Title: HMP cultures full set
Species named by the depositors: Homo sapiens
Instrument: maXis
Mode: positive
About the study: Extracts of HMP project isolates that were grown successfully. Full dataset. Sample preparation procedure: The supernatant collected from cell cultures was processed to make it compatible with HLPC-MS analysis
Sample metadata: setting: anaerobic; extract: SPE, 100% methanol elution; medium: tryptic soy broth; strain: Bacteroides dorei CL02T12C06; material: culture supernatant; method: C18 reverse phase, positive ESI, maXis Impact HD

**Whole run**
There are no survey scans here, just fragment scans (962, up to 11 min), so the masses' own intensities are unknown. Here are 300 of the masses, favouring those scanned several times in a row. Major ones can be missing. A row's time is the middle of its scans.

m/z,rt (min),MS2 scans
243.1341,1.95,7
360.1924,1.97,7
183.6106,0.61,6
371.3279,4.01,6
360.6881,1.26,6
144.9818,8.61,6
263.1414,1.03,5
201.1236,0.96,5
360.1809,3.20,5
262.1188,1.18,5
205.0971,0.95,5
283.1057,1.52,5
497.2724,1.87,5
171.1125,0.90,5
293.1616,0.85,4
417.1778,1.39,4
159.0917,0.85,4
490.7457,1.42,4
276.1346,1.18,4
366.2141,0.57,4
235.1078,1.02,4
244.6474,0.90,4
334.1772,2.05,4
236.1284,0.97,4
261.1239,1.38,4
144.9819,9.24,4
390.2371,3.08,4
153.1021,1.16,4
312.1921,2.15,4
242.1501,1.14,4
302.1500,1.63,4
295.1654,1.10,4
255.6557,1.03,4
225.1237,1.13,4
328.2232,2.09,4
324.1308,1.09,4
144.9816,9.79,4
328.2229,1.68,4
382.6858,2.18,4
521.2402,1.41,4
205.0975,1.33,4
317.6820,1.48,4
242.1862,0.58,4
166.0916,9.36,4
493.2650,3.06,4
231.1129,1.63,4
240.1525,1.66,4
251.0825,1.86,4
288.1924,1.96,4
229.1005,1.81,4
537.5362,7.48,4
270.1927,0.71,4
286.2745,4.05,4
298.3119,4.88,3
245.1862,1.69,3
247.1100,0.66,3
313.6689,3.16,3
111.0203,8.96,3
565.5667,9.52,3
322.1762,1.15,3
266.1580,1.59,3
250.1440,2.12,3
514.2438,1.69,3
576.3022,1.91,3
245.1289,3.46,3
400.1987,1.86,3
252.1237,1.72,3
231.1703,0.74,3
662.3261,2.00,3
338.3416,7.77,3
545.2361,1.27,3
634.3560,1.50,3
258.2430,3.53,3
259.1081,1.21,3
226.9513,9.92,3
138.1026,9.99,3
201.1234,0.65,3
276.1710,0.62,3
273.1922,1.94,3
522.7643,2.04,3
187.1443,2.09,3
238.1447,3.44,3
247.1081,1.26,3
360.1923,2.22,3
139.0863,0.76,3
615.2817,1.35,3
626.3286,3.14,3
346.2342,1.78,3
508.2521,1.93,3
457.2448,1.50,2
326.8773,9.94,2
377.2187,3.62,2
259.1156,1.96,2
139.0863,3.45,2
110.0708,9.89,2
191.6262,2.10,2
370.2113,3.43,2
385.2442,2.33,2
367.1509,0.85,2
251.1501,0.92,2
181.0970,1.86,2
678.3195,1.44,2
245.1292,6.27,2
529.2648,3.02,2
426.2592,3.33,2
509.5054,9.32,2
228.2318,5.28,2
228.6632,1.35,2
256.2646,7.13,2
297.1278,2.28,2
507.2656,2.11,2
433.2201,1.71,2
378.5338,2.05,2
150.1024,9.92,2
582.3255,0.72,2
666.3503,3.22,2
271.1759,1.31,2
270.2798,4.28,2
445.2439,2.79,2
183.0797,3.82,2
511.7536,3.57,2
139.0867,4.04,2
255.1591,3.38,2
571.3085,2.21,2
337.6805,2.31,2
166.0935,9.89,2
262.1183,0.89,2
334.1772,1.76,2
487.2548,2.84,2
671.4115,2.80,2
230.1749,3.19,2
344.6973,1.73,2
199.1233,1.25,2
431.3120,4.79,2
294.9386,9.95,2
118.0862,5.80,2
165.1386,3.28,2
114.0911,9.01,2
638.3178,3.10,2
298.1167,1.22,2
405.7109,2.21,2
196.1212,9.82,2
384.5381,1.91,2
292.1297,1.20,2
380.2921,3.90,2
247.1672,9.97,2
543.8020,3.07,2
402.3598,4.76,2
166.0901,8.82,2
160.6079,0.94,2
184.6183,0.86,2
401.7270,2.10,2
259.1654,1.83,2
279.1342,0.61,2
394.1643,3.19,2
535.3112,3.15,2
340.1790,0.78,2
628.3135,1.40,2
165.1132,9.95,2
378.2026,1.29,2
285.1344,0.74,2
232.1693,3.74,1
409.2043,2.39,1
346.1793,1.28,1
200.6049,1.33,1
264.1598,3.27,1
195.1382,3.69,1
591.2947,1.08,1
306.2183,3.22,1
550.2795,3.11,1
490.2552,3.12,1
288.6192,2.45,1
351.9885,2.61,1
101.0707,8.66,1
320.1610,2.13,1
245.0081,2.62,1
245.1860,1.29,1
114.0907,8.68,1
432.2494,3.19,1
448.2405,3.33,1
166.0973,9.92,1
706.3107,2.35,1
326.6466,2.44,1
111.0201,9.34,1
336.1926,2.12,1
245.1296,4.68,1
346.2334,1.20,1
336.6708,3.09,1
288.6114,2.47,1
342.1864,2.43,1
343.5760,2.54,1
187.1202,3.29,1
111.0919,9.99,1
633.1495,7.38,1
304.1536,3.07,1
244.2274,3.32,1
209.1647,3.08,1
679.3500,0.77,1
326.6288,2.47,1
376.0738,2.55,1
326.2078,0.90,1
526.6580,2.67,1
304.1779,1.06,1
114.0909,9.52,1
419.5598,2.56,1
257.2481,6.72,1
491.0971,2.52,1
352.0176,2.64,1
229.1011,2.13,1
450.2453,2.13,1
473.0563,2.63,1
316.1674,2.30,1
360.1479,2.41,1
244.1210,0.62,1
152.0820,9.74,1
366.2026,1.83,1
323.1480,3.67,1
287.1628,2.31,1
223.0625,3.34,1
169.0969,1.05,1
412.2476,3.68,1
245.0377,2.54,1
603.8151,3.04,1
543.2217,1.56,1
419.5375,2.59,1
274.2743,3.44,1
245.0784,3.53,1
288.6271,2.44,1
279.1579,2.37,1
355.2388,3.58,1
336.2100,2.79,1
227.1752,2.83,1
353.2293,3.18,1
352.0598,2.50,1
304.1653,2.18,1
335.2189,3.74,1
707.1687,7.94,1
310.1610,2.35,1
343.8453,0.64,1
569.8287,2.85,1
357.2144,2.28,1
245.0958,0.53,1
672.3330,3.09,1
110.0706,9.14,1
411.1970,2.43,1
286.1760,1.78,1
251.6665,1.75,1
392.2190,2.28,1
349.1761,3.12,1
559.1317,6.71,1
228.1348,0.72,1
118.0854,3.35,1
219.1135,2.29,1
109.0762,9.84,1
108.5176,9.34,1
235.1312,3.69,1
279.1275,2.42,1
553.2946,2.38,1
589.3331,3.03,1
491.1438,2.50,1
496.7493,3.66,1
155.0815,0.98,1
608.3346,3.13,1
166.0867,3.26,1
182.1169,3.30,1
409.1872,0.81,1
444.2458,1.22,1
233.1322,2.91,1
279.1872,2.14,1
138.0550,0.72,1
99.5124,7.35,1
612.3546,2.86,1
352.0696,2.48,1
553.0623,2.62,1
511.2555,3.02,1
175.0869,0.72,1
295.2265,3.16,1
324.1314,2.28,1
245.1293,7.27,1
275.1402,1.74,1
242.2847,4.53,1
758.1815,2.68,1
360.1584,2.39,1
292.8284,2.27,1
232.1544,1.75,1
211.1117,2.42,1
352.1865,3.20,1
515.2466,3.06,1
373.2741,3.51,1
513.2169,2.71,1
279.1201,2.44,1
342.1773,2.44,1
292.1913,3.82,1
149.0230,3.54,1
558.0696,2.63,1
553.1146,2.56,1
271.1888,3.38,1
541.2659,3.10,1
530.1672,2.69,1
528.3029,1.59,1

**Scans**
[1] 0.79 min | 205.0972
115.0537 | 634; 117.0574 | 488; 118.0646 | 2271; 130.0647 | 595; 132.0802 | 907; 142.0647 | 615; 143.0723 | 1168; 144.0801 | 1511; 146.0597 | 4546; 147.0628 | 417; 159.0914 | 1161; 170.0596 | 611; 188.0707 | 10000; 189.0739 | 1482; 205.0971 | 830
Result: Tryptophan, C11H12N2O2, [M+H]+, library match (level 2). SMILES NC(Cc1c[nH]c2ccccc12)C(=O)O Could also be O=C(O)CNCc1c[nH]c2ccccc12.
Fragment ions:
  205.0971: C11H13N2O2+ (precursor)
  188.0707: C11H10NO2+ loss of NH3
  170.0596: C11H8NO+ loss of H2O + NH3
  159.0914: C10H11N2+ loss of CH2O2
  146.0597: C9H8NO+ loss of C2H5NO
  144.0801: C10H10N+ loss of CH3NO2
  143.0723: C10H9N+•
  142.0647: C10H8N+ loss of CH5NO2
  132.0802: C9H10N+ loss of C2H3NO2
  130.0647: C9H8N+ loss of C2H5NO2
  118.0646: C8H8N+ loss of C3H5NO2
  115.0537: C9H7+ loss of C2H6N2O2

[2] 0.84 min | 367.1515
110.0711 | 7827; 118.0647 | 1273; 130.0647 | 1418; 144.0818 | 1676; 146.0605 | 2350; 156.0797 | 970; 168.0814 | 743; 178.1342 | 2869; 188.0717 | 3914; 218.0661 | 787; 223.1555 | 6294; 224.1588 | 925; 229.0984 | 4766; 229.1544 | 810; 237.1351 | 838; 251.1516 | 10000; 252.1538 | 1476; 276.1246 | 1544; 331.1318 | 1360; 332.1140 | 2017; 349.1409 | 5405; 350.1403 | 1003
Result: Tentatively 1-beta-D-Glucopyranosyl-L-tryptophan, NC(Cc1cn(C2OC(CO)C(O)C(O)C2O)c2ccccc12)C(=O)O or a related isomer (C17H22N2O7, [M+H]+).
Fragment ions:
  349.1409: C17H21N2O6+ loss of H2O
  332.1140: C17H18NO6+ loss of H2O + NH3
  251.1516: C14H21NO3+•
  223.1555: C13H21NO2+•
  218.0661: C8H12NO6+ loss of C9H11NO
  178.1342: C12H18O+•
  168.0814: C12H10N+ loss of C5H13NO7
  156.0797: C11H10N+
  146.0605: C9H8NO+
  130.0647: C9H8N+
  118.0647: C8H8N+
Chance of each structure for C17H22N2O7 [M+H]+:
  1-beta-D-Glucopyranosyl-L-tryptophan, NC(Cc1cn(C2OC(CO)C(O)C(O)C2O)c2ccccc12)C(=O)O (0.17)
  Tryptophan 2-C-mannoside, NC(Cc1c(C2OC(CO)C(O)C(O)C2O)[nH]c2ccccc12)C(=O)O (0.04)
  none of these (0.79)

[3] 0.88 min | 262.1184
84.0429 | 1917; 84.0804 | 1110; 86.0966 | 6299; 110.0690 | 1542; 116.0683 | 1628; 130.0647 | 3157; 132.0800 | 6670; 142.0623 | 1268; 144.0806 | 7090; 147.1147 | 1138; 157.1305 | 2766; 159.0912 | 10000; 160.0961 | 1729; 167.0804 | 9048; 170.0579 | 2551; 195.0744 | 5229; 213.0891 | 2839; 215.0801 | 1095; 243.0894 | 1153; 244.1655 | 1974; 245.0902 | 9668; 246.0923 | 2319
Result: [M+H]+ of C13H15N3O3; probably Trp-gly, NC(Cc1c[nH]c2ccccc12)C(=O)NCC(=O)O or a near isomer. Likely class: Carboxylic acids and derivatives.
Fragment ions:
  245.0902: C13H13N2O3+ loss of NH3
  215.0801: C12H11N2O2+ loss of CH5NO
  213.0891: C12H11N3O+•
  195.0744: C9H11N2O3+ loss of C4H5N
  167.0804: C8H11N2O2+ loss of C5H5NO
  159.0912: C10H11N2+ loss of C3H5NO3
  144.0806: C10H10N+ loss of C3H6N2O3
  132.0800: C9H10N+ loss of C4H6N2O3
  130.0647: C9H8N+ loss of C4H8N2O3
  86.0966: C5H12N+ loss of C8H4N2O3
  84.0804: C5H10N+ loss of C8H6N2O3
  84.0429: C4H6NO+ loss of C9H10N2O2

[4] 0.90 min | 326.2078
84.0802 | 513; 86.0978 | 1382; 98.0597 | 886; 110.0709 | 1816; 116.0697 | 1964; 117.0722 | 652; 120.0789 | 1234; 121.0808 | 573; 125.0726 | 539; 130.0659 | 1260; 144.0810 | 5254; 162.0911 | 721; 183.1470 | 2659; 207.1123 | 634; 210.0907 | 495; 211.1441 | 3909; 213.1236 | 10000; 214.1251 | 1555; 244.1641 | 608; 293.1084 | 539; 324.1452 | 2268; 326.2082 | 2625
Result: Tentatively Ile-Pro-Pro, CCC(C)C(N)C(=O)N1CCCC1C(=O)N1CCCC1C(=O)O or a related isomer (C16H27N3O4, [M+H]+).
Fragment ions:
  326.2082: C16H28N3O4+ (precursor)
  244.1641: C11H22N3O3+ loss of C5H6O
  213.1236: C10H17N2O3+ loss of C6H11NO
  211.1441: C11H19N2O2+ loss of C5H9NO2
  207.1123: C11H15N2O2+ loss of C5H13NO2
  162.0911: C10H12NO+ loss of C6H16N2O3
  144.0810: C10H10N+
  130.0659: C9H8N+
  116.0697: C5H10NO2+
  110.0709: C5H8N3+
  98.0597: C5H8NO+
  84.0802: C5H10N+
Chance of each structure for C16H27N3O4 [M+H]+:
  Ile-Pro-Pro, CCC(C)C(N)C(=O)N1CCCC1C(=O)N1CCCC1C(=O)O (0.38)
  Leu-Pro-Pro, CC(C)CC(N)C(=O)N1CCCC1C(=O)N1CCCC1C(=O)O (0.33)
  none of these (0.29)

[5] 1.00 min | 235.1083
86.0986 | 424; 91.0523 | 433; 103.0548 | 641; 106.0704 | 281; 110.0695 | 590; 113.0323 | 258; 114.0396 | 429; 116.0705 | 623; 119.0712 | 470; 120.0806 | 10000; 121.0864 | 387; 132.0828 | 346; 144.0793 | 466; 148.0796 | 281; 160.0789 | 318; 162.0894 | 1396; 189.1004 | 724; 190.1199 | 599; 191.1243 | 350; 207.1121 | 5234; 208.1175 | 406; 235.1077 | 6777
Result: [M+H]+ of C12H14N2O3; probably CYCLO(-PHE-SER), O=C1NC(Cc2ccccc2)C(=O)NC1CO or a near isomer.
Fragment ions:
  235.1077: C12H15N2O3+ (precursor)
  207.1121: C11H15N2O2+ loss of CO
  189.1004: C11H13N2O+ loss of CH2O2
  144.0793: C10H10N+ loss of C2H5NO3
  116.0705: C5H10NO2+ loss of C7H5NO
  103.0548: C8H7+ loss of C4H8N2O3

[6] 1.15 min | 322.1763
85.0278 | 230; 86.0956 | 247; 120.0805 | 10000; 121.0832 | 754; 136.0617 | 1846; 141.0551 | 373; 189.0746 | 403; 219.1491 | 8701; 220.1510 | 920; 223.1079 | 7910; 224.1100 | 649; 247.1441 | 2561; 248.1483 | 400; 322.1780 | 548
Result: [M+H]+ of C16H23N3O4; probably Val-Phe-Gly, CC(C)C(N)C(=O)NC(Cc1ccccc1)C(=O)NCC(=O)O or a near isomer.
Fragment ions:
  247.1441: C14H19N2O2+ loss of C2H5NO2
  223.1079: C11H15N2O3+ loss of C5H9NO
  219.1491: C13H19N2O+ loss of C3H5NO3
  136.0617: C7H8N2O+•

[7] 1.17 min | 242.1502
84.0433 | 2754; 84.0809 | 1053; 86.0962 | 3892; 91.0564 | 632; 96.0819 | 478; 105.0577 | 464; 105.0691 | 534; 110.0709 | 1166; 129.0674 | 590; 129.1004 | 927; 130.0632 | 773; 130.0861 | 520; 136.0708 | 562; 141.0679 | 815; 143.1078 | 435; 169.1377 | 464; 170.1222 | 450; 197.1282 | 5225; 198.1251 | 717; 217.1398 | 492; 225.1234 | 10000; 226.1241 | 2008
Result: Tentatively CC(C)CC1NC(=O)C(CCC(N)=O)NC1=O or a related isomer (C11H19N3O3, [M+H]+). Likely class: Carboxylic acids and derivatives.
Fragment ions:
  225.1234: C11H17N2O3+ loss of NH3
  197.1282: C10H17N2O2+ loss of CH3NO
  136.0708: C3H10N3O3+ loss of C8H10
  130.0861: C6H12NO2+ loss of C5H8N2O
  110.0709: C5H8N3+ loss of C6H12O3
  105.0691: C8H9+ loss of C3H11N3O3
  86.0962: C5H12N+ loss of C6H8N2O3
  84.0809: C5H10N+ loss of C6H10N2O3
  84.0433: C4H6NO+ loss of C7H14N2O2

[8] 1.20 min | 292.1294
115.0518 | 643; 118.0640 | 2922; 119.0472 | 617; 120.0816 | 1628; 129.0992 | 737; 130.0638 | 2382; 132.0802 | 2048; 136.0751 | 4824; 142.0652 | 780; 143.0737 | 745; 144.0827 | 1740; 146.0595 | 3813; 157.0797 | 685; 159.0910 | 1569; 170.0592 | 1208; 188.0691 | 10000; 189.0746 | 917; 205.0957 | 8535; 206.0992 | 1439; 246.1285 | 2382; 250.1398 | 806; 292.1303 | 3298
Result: [M+H]+ of C14H17N3O4; probably NC(CO)C(=O)NC(Cc1c[nH]c2ccccc12)C(=O)O or a near isomer.
Fragment ions:
  292.1303: C14H18N3O4+ (precursor)
  205.0957: C11H13N2O2+ loss of C3H5NO2
  188.0691: C11H10NO2+ loss of C3H8N2O2
  170.0592: C11H8NO+ loss of C3H10N2O3
  159.0910: C10H11N2+ loss of C4H7NO4
  146.0595: C9H8NO+ loss of C5H10N2O3
  142.0652: C10H8N+ loss of C4H10N2O4
  136.0751: C8H10NO+ loss of C6H8N2O3
  132.0802: C9H10N+ loss of C5H8N2O4
  130.0638: C9H8N+ loss of C5H10N2O4
  118.0640: C8H8N+ loss of C6H10N2O4

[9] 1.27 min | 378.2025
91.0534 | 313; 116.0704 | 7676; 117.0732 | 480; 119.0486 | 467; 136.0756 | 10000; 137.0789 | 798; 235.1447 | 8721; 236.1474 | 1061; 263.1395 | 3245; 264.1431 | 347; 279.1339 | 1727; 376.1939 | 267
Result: [M+H]+ of C19H27N3O5; probably Tyr-Val-Pro, CC(C)C(NC(=O)C(N)Cc1ccc(O)cc1)C(=O)N1CCCC1C(=O)O or a near isomer.
Fragment ions:
  279.1339: C14H19N2O4+ loss of C5H9NO
  263.1395: C14H19N2O3+ loss of C5H9NO2
  235.1447: C13H19N2O2+ loss of C6H9NO3
  136.0756: C8H10NO+
  119.0486: C8H7O+
  116.0704: C5H10NO2+

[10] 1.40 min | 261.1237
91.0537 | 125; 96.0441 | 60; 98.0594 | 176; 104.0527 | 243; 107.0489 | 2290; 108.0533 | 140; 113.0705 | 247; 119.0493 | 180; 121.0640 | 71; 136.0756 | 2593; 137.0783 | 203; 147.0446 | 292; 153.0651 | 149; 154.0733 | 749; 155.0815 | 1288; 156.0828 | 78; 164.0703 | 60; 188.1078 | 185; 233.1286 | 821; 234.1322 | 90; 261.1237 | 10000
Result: C14H16N2O3, [M+H]+: cyclo(tyrosyl-prolyl) or an isomer (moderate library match). O=C1C(Cc2ccc(O)cc2)N=C(O)C2CCCN12.
Fragment ions:
  261.1237: C14H17N2O3+ (precursor)
  233.1286: C13H17N2O2+ loss of CO
  188.1078: C12H14NO+ loss of C2H3NO2
  155.0815: C7H11N2O2+ loss of C7H6O
  154.0733: C7H10N2O2+•
  153.0651: C7H9N2O2+ loss of C7H8O
  147.0446: C9H7O2+ loss of C5H10N2O
  136.0756: C8H10NO+ loss of C6H7NO2
  119.0493: C8H7O+ loss of C6H10N2O2
  113.0705: C5H9N2O+ loss of C9H8O2
  107.0489: C7H7O+ loss of C7H10N2O2
  98.0594: C5H8NO+ loss of C9H9NO2
  91.0537: C7H7+ loss of C7H10N2O3

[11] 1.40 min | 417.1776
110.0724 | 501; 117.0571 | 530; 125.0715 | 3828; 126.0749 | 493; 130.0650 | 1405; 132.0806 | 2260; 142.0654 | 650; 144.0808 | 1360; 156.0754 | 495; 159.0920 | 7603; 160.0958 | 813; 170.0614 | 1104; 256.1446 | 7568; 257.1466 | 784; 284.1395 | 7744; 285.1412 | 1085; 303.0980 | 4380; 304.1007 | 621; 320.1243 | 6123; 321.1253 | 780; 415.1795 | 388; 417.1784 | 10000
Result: [M+H]+ of C20H24N4O6; probably O=C(O)CC(NC(=O)C(Cc1c[nH]c2ccccc12)NC(=O)C1CCCN1)C(=O)O or a near isomer.
Fragment ions:
  417.1784: C20H25N4O6+ (precursor)
  320.1243: C15H18N3O5+ loss of C5H7NO
  303.0980: C15H15N2O5+ loss of C5H10N2O
  284.1395: C16H18N3O2+ loss of C4H7NO4
  256.1446: C15H18N3O+ loss of C5H7NO5
  159.0920: C10H11N2+
  156.0754: C6H10N3O2+
  144.0808: C10H10N+
  142.0654: C10H8N+
  132.0806: C9H10N+
  130.0650: C9H8N+
  125.0715: C6H9N2O+

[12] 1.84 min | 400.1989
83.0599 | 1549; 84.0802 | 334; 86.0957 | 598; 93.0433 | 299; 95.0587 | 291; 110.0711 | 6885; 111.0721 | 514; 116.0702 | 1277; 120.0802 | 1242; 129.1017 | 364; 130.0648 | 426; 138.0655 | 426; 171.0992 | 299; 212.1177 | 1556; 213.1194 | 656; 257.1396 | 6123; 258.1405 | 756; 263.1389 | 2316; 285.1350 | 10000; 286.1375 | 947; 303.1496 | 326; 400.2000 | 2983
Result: [M+H]+ of C20H25N5O4; probably NC(Cc1cnc[nH]1)C(=O)NC(Cc1ccccc1)C(=O)N1CCCC1C(=O)O or a near isomer.
Fragment ions:
  400.2000: C20H26N5O4+ (precursor)
  263.1389: C14H19N2O3+ loss of C6H7N3O
  257.1396: C14H17N4O+ loss of C6H9NO3
  212.1177: C13H14N3+ loss of C7H12N2O4
  138.0655: C6H8N3O+
  130.0648: C9H8N+
  116.0702: C5H10NO2+
  110.0711: C5H8N3+
  86.0957: C5H12N+
  83.0599: C4H7N2+

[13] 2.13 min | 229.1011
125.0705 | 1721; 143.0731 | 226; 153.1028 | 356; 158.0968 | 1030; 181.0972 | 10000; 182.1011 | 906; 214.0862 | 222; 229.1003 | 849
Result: Tentatively cyclo(methionylpropyl), CSCCC1NC(=O)C2CCCN2C1=O or a related isomer (C10H16N2O2S, [M+H]+).
Fragment ions:
  229.1003: C10H17N2O2S+ (precursor)
  181.0972: C9H13N2O2+ loss of CH4S
  125.0705: C6H9N2O+ loss of C4H8OS

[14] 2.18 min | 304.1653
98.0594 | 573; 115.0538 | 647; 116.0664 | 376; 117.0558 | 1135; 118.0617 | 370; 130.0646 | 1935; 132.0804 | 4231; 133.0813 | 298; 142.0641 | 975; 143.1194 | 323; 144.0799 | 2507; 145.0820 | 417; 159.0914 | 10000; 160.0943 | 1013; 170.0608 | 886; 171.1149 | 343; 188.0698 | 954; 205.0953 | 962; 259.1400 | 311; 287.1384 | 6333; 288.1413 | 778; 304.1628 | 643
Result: Tentatively tryptophylvaline, CC(C)C(NC(=O)C(N)Cc1c[nH]c2ccccc12)C(=O)O or a related isomer (C16H21N3O3, [M+H]+).
Fragment ions:
  304.1628: C16H22N3O3+ (precursor)
  287.1384: C16H19N2O3+ loss of NH3
  205.0953: C11H13N2O2+ loss of C5H9NO
  188.0698: C11H10NO2+ loss of C5H12N2O
  170.0608: C11H8NO+ loss of C5H14N2O2
  159.0914: C10H11N2+ loss of C6H11NO3
  144.0799: C10H10N+ loss of C6H12N2O3
  142.0641: C10H8N+ loss of C6H14N2O3
  132.0804: C9H10N+ loss of C7H12N2O3
  130.0646: C9H8N+ loss of C7H14N2O3
  117.0558: C8H7N+•
  115.0538: C9H7+ loss of C7H15N3O3
  98.0594: C5H8NO+

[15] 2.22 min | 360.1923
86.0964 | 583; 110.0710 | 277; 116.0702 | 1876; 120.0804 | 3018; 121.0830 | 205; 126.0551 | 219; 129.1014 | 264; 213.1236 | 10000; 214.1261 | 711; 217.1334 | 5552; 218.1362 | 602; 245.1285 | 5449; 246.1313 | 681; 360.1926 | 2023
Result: [M+H]+ of C19H25N3O4; probably Phe-Pro-Pro, NC(Cc1ccccc1)C(=O)N1CCCC1C(=O)N1CCCC1C(=O)O or a near isomer.
Fragment ions:
  360.1926: C19H26N3O4+ (precursor)
  245.1285: C14H17N2O2+ loss of C5H9NO2
  217.1334: C13H17N2O+ loss of C6H9NO3
  213.1236: C10H17N2O3+ loss of C9H9NO
  116.0702: C5H10NO2+
  86.0964: C5H12N+

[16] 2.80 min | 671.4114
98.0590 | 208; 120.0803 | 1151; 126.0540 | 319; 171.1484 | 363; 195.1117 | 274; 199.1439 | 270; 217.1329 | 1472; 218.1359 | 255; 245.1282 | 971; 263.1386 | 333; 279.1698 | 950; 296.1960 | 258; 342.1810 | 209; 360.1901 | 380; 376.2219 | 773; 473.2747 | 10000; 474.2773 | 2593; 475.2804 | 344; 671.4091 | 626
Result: Tentatively CC(C)CC(NC(=O)C(Cc1ccccc1)NC(=O)C1CCCN1C(=O)C1CCCN1C(=O)C(NC(=O)C(N)C(C)C)C(C)C)C(=O)O or a related isomer (C35H54N6O7, [M+H]+).
Fragment ions:
  671.4091: C35H55N6O7+ (precursor)
  473.2747: C25H37N4O5+ loss of C10H18N2O2
  376.2219: C20H30N3O4+
  279.1698: C15H23N2O3+
  245.1282: C14H17N2O2+
  217.1329: C13H17N2O+

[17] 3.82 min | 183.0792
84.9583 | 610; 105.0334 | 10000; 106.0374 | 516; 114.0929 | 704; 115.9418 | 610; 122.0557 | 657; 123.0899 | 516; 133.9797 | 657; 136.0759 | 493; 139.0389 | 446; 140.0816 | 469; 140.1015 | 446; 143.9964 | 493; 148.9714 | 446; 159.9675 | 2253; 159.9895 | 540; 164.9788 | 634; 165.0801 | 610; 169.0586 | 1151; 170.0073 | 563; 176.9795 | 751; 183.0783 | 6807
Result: Likely Benzophenone, O=C(c1ccccc1)c1ccccc1 (C13H10O, [M+H]+). A better scan would help confirm this.
Fragment ions:
  183.0783: C13H11O+ (precursor)
  105.0334: C7H5O+ benzoyl
Chance of each structure for C13H10O [M+H]+:
  Benzophenone, O=C(c1ccccc1)c1ccccc1 (0.85)
  none of these (0.15)

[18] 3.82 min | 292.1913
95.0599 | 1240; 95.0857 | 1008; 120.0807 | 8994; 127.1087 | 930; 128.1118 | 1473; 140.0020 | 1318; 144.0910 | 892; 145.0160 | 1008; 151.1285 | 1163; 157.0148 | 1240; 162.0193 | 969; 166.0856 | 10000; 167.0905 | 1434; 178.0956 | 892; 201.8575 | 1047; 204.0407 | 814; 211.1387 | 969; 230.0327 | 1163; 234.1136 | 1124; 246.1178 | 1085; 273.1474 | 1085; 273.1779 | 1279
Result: [M+H]+ of C17H25NO3; probably Phe-C8:0, CCCCCCCC(=O)NC(Cc1ccccc1)C(=O)O or a near isomer.
Fragment ions:
  234.1136: C13H16NO3+ loss of C4H10
  166.0856: C9H12NO2+ loss of C8H14O
  95.0857: C7H11+ loss of C10H15NO3
Chance of each structure for C17H25NO3 [M+H]+:
  Phe-C8:0, CCCCCCCC(=O)NC(Cc1ccccc1)C(=O)O (0.43)
  none of these (0.57)

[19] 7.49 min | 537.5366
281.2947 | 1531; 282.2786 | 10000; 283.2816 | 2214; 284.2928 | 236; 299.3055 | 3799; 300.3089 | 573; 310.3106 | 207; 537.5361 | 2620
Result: Tentatively N-[2-(hexadecanoylamino)ethyl]hexadecanamide, CCCCCCCCCCCCCCCC(=O)NCCNC(=O)CCCCCCCCCCCCCCC or a related isomer (C34H68N2O2, [M+H]+). Likely class: Fatty Acyls.
Fragment ions:
  537.5361: C34H69N2O2+ (precursor)
  299.3055: C18H39N2O+
  282.2786: C18H36NO+
  281.2947: C18H37N2+

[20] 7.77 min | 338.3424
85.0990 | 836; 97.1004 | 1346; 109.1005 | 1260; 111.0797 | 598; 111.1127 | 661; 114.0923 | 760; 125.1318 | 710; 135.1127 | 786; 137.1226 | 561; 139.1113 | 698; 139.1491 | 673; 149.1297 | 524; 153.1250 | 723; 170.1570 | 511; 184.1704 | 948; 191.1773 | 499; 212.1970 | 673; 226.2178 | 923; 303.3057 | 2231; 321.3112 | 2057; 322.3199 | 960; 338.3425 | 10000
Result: Probably FA 22:1 amide, C22H43NO, as [M+H]+.

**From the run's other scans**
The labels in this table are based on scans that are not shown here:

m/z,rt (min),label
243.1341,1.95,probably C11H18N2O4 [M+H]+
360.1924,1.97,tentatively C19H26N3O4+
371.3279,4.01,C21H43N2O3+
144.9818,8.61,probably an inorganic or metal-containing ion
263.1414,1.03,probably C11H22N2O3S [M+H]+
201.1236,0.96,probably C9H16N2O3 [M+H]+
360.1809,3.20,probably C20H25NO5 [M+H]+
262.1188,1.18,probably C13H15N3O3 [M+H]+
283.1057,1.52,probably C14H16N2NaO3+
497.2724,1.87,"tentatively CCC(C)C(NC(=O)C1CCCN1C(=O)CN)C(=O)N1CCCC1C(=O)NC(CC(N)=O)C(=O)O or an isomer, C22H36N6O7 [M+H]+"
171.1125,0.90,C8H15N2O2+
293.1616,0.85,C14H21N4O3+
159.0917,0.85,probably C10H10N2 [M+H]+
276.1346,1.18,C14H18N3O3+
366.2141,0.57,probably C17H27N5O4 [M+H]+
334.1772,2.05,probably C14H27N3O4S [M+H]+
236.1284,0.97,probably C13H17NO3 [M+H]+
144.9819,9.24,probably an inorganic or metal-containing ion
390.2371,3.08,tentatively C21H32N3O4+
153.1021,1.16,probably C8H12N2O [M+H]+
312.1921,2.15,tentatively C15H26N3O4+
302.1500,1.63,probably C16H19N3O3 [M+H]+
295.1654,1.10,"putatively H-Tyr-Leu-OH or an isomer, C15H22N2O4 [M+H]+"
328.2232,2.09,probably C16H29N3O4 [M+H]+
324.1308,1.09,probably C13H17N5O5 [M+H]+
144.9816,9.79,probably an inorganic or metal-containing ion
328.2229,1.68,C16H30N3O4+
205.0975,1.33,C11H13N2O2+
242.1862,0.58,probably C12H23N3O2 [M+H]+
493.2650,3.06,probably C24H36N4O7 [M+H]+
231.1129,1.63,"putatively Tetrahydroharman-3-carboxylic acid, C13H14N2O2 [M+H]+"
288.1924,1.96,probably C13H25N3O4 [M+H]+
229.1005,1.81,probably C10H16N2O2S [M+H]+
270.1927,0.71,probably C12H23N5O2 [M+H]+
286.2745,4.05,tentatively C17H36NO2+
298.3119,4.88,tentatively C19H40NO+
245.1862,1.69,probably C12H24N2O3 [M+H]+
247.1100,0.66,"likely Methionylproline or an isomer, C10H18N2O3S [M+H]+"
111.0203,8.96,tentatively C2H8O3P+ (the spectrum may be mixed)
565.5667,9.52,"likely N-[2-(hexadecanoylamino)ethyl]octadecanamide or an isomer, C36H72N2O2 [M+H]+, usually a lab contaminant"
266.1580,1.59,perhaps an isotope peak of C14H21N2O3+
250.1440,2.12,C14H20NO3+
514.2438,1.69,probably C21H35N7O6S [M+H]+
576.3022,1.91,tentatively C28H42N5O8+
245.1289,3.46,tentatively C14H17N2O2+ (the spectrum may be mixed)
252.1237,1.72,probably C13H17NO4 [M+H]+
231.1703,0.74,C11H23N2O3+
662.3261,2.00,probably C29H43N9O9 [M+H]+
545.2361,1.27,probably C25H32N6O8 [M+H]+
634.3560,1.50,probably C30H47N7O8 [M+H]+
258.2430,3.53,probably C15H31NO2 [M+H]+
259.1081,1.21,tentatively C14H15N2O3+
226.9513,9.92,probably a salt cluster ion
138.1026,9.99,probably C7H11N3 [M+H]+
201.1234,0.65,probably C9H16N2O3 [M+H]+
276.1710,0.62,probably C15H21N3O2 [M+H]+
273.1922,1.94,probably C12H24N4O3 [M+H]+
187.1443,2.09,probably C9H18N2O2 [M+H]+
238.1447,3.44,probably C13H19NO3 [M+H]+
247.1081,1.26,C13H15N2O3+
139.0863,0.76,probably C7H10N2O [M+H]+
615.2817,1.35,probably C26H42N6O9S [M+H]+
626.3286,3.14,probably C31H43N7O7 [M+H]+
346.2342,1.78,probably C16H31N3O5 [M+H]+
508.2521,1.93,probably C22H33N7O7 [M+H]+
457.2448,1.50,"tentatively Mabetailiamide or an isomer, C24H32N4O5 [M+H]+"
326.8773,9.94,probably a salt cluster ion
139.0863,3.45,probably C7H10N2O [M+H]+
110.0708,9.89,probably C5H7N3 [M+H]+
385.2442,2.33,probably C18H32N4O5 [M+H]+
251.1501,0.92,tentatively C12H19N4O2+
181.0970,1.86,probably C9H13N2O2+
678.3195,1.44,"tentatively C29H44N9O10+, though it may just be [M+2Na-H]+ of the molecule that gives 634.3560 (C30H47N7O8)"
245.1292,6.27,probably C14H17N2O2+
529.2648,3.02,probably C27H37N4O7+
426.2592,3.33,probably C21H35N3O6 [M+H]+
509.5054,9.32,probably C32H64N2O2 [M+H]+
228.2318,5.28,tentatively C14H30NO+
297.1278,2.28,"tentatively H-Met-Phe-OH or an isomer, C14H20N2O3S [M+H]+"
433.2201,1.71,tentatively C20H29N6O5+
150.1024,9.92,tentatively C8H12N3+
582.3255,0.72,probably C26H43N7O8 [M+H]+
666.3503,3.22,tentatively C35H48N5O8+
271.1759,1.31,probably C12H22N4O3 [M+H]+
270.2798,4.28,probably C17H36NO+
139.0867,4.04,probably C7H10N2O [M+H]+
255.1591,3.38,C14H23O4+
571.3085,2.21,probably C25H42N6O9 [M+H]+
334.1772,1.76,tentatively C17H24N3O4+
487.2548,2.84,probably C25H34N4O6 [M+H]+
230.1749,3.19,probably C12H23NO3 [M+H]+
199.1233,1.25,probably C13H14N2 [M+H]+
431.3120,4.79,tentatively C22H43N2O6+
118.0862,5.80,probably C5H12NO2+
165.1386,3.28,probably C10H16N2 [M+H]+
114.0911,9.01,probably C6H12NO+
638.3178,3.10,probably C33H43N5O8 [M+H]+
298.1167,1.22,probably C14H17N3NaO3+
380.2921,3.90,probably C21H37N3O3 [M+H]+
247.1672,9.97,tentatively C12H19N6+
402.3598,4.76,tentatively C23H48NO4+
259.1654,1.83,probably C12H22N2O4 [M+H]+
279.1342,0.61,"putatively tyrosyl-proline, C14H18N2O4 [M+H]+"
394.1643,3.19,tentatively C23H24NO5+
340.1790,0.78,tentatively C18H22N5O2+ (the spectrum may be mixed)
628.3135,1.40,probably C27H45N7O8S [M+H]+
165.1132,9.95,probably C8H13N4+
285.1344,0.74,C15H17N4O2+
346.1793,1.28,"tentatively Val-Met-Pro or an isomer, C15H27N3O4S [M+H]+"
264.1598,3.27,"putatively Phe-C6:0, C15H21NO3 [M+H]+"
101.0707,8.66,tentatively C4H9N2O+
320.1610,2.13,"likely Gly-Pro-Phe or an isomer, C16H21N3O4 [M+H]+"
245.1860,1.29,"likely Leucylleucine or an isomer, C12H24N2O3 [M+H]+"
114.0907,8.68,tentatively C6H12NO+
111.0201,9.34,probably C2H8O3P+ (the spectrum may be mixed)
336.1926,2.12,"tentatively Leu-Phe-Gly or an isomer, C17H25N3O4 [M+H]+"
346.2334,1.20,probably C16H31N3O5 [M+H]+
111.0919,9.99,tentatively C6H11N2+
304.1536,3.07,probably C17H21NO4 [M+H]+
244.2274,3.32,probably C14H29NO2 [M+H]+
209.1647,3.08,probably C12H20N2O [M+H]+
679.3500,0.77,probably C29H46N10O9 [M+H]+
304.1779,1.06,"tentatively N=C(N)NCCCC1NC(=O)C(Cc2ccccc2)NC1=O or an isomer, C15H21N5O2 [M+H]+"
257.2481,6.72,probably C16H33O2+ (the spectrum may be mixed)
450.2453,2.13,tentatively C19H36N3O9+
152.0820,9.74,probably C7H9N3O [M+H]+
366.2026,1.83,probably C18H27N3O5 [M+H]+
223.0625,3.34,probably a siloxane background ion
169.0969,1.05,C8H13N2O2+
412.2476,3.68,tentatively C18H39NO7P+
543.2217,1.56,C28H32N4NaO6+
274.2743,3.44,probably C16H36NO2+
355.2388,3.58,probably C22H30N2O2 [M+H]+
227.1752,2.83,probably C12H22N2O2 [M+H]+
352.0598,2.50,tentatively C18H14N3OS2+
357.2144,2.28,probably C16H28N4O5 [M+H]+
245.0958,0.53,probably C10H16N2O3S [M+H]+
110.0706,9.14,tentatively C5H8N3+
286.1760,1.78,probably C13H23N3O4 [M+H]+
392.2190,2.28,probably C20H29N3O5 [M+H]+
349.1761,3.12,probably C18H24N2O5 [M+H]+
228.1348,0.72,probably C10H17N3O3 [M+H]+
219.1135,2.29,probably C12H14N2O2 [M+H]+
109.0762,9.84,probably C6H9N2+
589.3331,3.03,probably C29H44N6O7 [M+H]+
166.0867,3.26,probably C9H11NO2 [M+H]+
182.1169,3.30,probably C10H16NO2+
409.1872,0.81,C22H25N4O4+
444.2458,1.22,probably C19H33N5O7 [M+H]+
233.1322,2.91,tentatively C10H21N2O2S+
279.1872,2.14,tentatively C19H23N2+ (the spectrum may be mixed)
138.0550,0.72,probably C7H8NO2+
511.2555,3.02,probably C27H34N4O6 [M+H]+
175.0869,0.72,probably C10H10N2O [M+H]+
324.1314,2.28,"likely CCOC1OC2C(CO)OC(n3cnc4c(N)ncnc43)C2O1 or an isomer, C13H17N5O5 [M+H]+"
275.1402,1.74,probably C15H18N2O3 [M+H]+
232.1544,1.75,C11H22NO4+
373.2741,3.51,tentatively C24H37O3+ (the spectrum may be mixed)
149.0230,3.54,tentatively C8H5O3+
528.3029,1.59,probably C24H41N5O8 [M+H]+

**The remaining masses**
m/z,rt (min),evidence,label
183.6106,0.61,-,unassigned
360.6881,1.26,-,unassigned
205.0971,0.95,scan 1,"putatively Tryptophan or an isomer, C11H12N2O2 [M+H]+"
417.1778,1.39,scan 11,"likely O=C(O)CC(NC(=O)C(Cc1c[nH]c2ccccc12)NC(=O)C1CCCN1)C(=O)O or an isomer, C20H24N4O6 [M+H]+"
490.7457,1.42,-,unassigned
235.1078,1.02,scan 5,"likely CYCLO(-PHE-SER) or an isomer, C12H14N2O3 [M+H]+"
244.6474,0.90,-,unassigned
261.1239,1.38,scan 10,"tentatively cyclo(tyrosyl-prolyl) or an isomer, C14H16N2O3 [M+H]+"
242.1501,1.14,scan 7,"tentatively CC(C)CC1NC(=O)C(CCC(N)=O)NC1=O or an isomer, C11H19N3O3 [M+H]+"
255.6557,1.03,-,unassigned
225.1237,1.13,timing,probably [M+H-NH3]+ of the molecule that gives 242.1501 (tentatively CC(C)CC1NC(=O)C(CCC(N)=O)NC1=O or an isomer)
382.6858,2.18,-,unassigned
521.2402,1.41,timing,probably [2M+H]+ of the molecule that gives 261.1239 (tentatively cyclo(tyrosyl-prolyl) or an isomer)
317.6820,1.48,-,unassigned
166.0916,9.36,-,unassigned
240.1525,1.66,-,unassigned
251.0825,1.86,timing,probably [M+Na]+ of the molecule that gives 229.1005 (C10H16N2O2S)
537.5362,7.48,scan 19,"tentatively N-[2-(hexadecanoylamino)ethyl]hexadecanamide or an isomer, C34H68N2O2 [M+H]+, usually a lab contaminant"
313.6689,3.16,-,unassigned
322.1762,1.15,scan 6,"likely Val-Phe-Gly or an isomer, C16H23N3O4 [M+H]+"
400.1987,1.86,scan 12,"likely NC(Cc1cnc[nH]1)C(=O)NC(Cc1ccccc1)C(=O)N1CCCC1C(=O)O or an isomer, C20H25N5O4 [M+H]+"
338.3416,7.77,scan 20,"likely FA 22:1 amide, C22H43NO [M+H]+, usually a lab contaminant"
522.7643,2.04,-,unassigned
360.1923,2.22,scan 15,"likely Phe-Pro-Pro or an isomer, C19H25N3O4 [M+H]+"
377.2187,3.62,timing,probably [M+Na]+ of the molecule that gives 355.2388 (C22H30N2O2)
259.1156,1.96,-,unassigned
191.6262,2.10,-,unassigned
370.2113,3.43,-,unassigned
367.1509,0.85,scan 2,"tentatively 1-beta-D-Glucopyranosyl-L-tryptophan or an isomer, C17H22N2O7 [M+H]+"
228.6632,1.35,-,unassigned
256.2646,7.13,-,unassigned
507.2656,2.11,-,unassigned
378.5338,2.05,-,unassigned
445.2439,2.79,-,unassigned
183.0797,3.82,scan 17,"likely Benzophenone, C13H10O [M+H]+, usually a lab contaminant"
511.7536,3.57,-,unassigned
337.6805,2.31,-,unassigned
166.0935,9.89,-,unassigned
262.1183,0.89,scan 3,"likely Trp-gly or an isomer, C13H15N3O3 [M+H]+"
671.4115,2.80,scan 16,"tentatively CC(C)CC(NC(=O)C(Cc1ccccc1)NC(=O)C1CCCN1C(=O)C1CCCN1C(=O)C(NC(=O)C(N)C(C)C)C(C)C)C(=O)O or an isomer, C35H54N6O7 [M+H]+"
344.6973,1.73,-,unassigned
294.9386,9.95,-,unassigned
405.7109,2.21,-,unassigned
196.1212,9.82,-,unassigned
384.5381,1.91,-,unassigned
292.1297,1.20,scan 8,"likely NC(CO)C(=O)NC(Cc1c[nH]c2ccccc12)C(=O)O or an isomer, C14H17N3O4 [M+H]+"
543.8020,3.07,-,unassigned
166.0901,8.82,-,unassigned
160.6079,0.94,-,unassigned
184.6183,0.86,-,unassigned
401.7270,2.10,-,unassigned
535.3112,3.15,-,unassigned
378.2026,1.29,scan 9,"likely Tyr-Val-Pro or an isomer, C19H27N3O5 [M+H]+"
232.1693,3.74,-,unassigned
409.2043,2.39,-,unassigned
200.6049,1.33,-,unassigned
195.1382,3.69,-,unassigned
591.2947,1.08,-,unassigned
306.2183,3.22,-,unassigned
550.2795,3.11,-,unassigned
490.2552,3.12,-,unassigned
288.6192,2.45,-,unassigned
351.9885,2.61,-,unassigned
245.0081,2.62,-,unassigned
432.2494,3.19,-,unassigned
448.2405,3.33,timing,probably [M+Na]+ of the molecule that gives 426.2592 (C21H35N3O6)
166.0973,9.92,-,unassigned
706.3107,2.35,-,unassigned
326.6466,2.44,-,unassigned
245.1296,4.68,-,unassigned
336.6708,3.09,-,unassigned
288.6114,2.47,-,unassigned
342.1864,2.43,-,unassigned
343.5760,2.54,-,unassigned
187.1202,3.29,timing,probably [M+Na]+ of the molecule that gives 165.1386 (C10H16N2)
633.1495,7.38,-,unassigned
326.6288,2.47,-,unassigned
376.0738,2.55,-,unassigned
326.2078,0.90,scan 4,"tentatively Ile-Pro-Pro or an isomer, C16H27N3O4 [M+H]+"
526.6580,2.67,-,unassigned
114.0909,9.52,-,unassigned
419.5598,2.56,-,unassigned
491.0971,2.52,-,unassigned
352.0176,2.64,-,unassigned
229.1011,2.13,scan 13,"tentatively cyclo(methionylpropyl) or an isomer, C10H16N2O2S [M+H]+"
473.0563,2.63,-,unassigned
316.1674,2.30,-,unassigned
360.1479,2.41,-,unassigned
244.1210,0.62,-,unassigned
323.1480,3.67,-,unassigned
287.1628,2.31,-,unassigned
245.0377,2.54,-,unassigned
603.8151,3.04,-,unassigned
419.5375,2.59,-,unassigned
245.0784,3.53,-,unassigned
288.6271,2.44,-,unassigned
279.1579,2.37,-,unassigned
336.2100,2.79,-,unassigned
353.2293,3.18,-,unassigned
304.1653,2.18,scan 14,"tentatively tryptophylvaline or an isomer, C16H21N3O3 [M+H]+"
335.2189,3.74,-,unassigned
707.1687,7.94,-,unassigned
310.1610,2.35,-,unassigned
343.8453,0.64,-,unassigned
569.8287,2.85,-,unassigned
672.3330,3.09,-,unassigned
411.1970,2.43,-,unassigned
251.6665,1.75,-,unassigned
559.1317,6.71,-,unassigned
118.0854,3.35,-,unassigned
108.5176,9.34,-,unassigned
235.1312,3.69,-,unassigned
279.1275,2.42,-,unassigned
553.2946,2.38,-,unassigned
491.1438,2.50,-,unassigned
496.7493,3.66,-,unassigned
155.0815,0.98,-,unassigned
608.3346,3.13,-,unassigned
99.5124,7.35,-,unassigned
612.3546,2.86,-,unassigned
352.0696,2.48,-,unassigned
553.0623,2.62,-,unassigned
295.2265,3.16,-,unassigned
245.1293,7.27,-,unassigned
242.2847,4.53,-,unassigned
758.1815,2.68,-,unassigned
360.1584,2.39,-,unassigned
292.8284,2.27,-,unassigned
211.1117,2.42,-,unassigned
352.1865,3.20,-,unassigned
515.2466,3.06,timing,probably [M+Na]+ of the molecule that gives 493.2650 (C24H36N4O7)
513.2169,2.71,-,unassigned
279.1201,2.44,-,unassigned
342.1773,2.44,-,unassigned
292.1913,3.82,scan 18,"likely Phe-C8:0 or an isomer, C17H25NO3 [M+H]+"
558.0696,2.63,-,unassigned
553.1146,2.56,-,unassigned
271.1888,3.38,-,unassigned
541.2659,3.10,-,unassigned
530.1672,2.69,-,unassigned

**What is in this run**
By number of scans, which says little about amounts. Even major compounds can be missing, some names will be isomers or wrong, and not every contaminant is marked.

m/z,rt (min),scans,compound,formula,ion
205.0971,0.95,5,putatively Tryptophan or an isomer,C11H12N2O2,[M+H]+
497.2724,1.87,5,tentatively CCC(C)C(NC(=O)C1CCCN1C(=O)CN)C(=O)N1CCCC1C(=O)NC(CC(N)=O)C(=O)O or an isomer,C22H36N6O7,[M+H]+
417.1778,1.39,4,likely O=C(O)CC(NC(=O)C(Cc1c[nH]c2ccccc12)NC(=O)C1CCCN1)C(=O)O or an isomer,C20H24N4O6,[M+H]+
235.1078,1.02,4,likely CYCLO(-PHE-SER) or an isomer,C12H14N2O3,[M+H]+
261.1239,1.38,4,tentatively cyclo(tyrosyl-prolyl) or an isomer,C14H16N2O3,[M+H]+
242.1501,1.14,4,tentatively CC(C)CC1NC(=O)C(CCC(N)=O)NC1=O or an isomer,C11H19N3O3,[M+H]+
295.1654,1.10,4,putatively H-Tyr-Leu-OH or an isomer,C15H22N2O4,[M+H]+
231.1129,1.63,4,putatively Tetrahydroharman-3-carboxylic acid,C13H14N2O2,[M+H]+
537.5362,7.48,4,"tentatively N-[2-(hexadecanoylamino)ethyl]hexadecanamide or an isomer, usually a lab contaminant",C34H68N2O2,[M+H]+
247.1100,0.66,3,likely Methionylproline or an isomer,C10H18N2O3S,[M+H]+
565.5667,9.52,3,"likely N-[2-(hexadecanoylamino)ethyl]octadecanamide or an isomer, usually a lab contaminant",C36H72N2O2,[M+H]+
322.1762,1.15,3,likely Val-Phe-Gly or an isomer,C16H23N3O4,[M+H]+
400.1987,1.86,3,likely NC(Cc1cnc[nH]1)C(=O)NC(Cc1ccccc1)C(=O)N1CCCC1C(=O)O or an isomer,C20H25N5O4,[M+H]+
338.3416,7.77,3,"likely FA 22:1 amide, usually a lab contaminant",C22H43NO,[M+H]+
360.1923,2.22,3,likely Phe-Pro-Pro or an isomer,C19H25N3O4,[M+H]+
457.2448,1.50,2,tentatively Mabetailiamide or an isomer,C24H32N4O5,[M+H]+
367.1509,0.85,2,tentatively 1-beta-D-Glucopyranosyl-L-tryptophan or an isomer,C17H22N2O7,[M+H]+
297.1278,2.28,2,tentatively H-Met-Phe-OH or an isomer,C14H20N2O3S,[M+H]+
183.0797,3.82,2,"likely Benzophenone, usually a lab contaminant",C13H10O,[M+H]+
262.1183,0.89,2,likely Trp-gly or an isomer,C13H15N3O3,[M+H]+
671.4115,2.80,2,tentatively CC(C)CC(NC(=O)C(Cc1ccccc1)NC(=O)C1CCCN1C(=O)C1CCCN1C(=O)C(NC(=O)C(N)C(C)C)C(C)C)C(=O)O or an isomer,C35H54N6O7,[M+H]+
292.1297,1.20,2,likely NC(CO)C(=O)NC(Cc1c[nH]c2ccccc12)C(=O)O or an isomer,C14H17N3O4,[M+H]+
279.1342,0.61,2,putatively tyrosyl-proline,C14H18N2O4,[M+H]+
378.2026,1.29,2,likely Tyr-Val-Pro or an isomer,C19H27N3O5,[M+H]+
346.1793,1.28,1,tentatively Val-Met-Pro or an isomer,C15H27N3O4S,[M+H]+
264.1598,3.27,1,putatively Phe-C6:0,C15H21NO3,[M+H]+
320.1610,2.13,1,likely Gly-Pro-Phe or an isomer,C16H21N3O4,[M+H]+
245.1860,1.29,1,likely Leucylleucine or an isomer,C12H24N2O3,[M+H]+
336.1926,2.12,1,tentatively Leu-Phe-Gly or an isomer,C17H25N3O4,[M+H]+
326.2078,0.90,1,tentatively Ile-Pro-Pro or an isomer,C16H27N3O4,[M+H]+
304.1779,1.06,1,tentatively N=C(N)NCCCC1NC(=O)C(Cc2ccccc2)NC1=O or an isomer,C15H21N5O2,[M+H]+
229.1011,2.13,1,tentatively cyclo(methionylpropyl) or an isomer,C10H16N2O2S,[M+H]+
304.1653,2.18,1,tentatively tryptophylvaline or an isomer,C16H21N3O3,[M+H]+
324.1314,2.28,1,likely CCOC1OC2C(CO)OC(n3cnc4c(N)ncnc43)C2O1 or an isomer,C13H17N5O5,[M+H]+
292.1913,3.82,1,likely Phe-C8:0 or an isomer,C17H25NO3,[M+H]+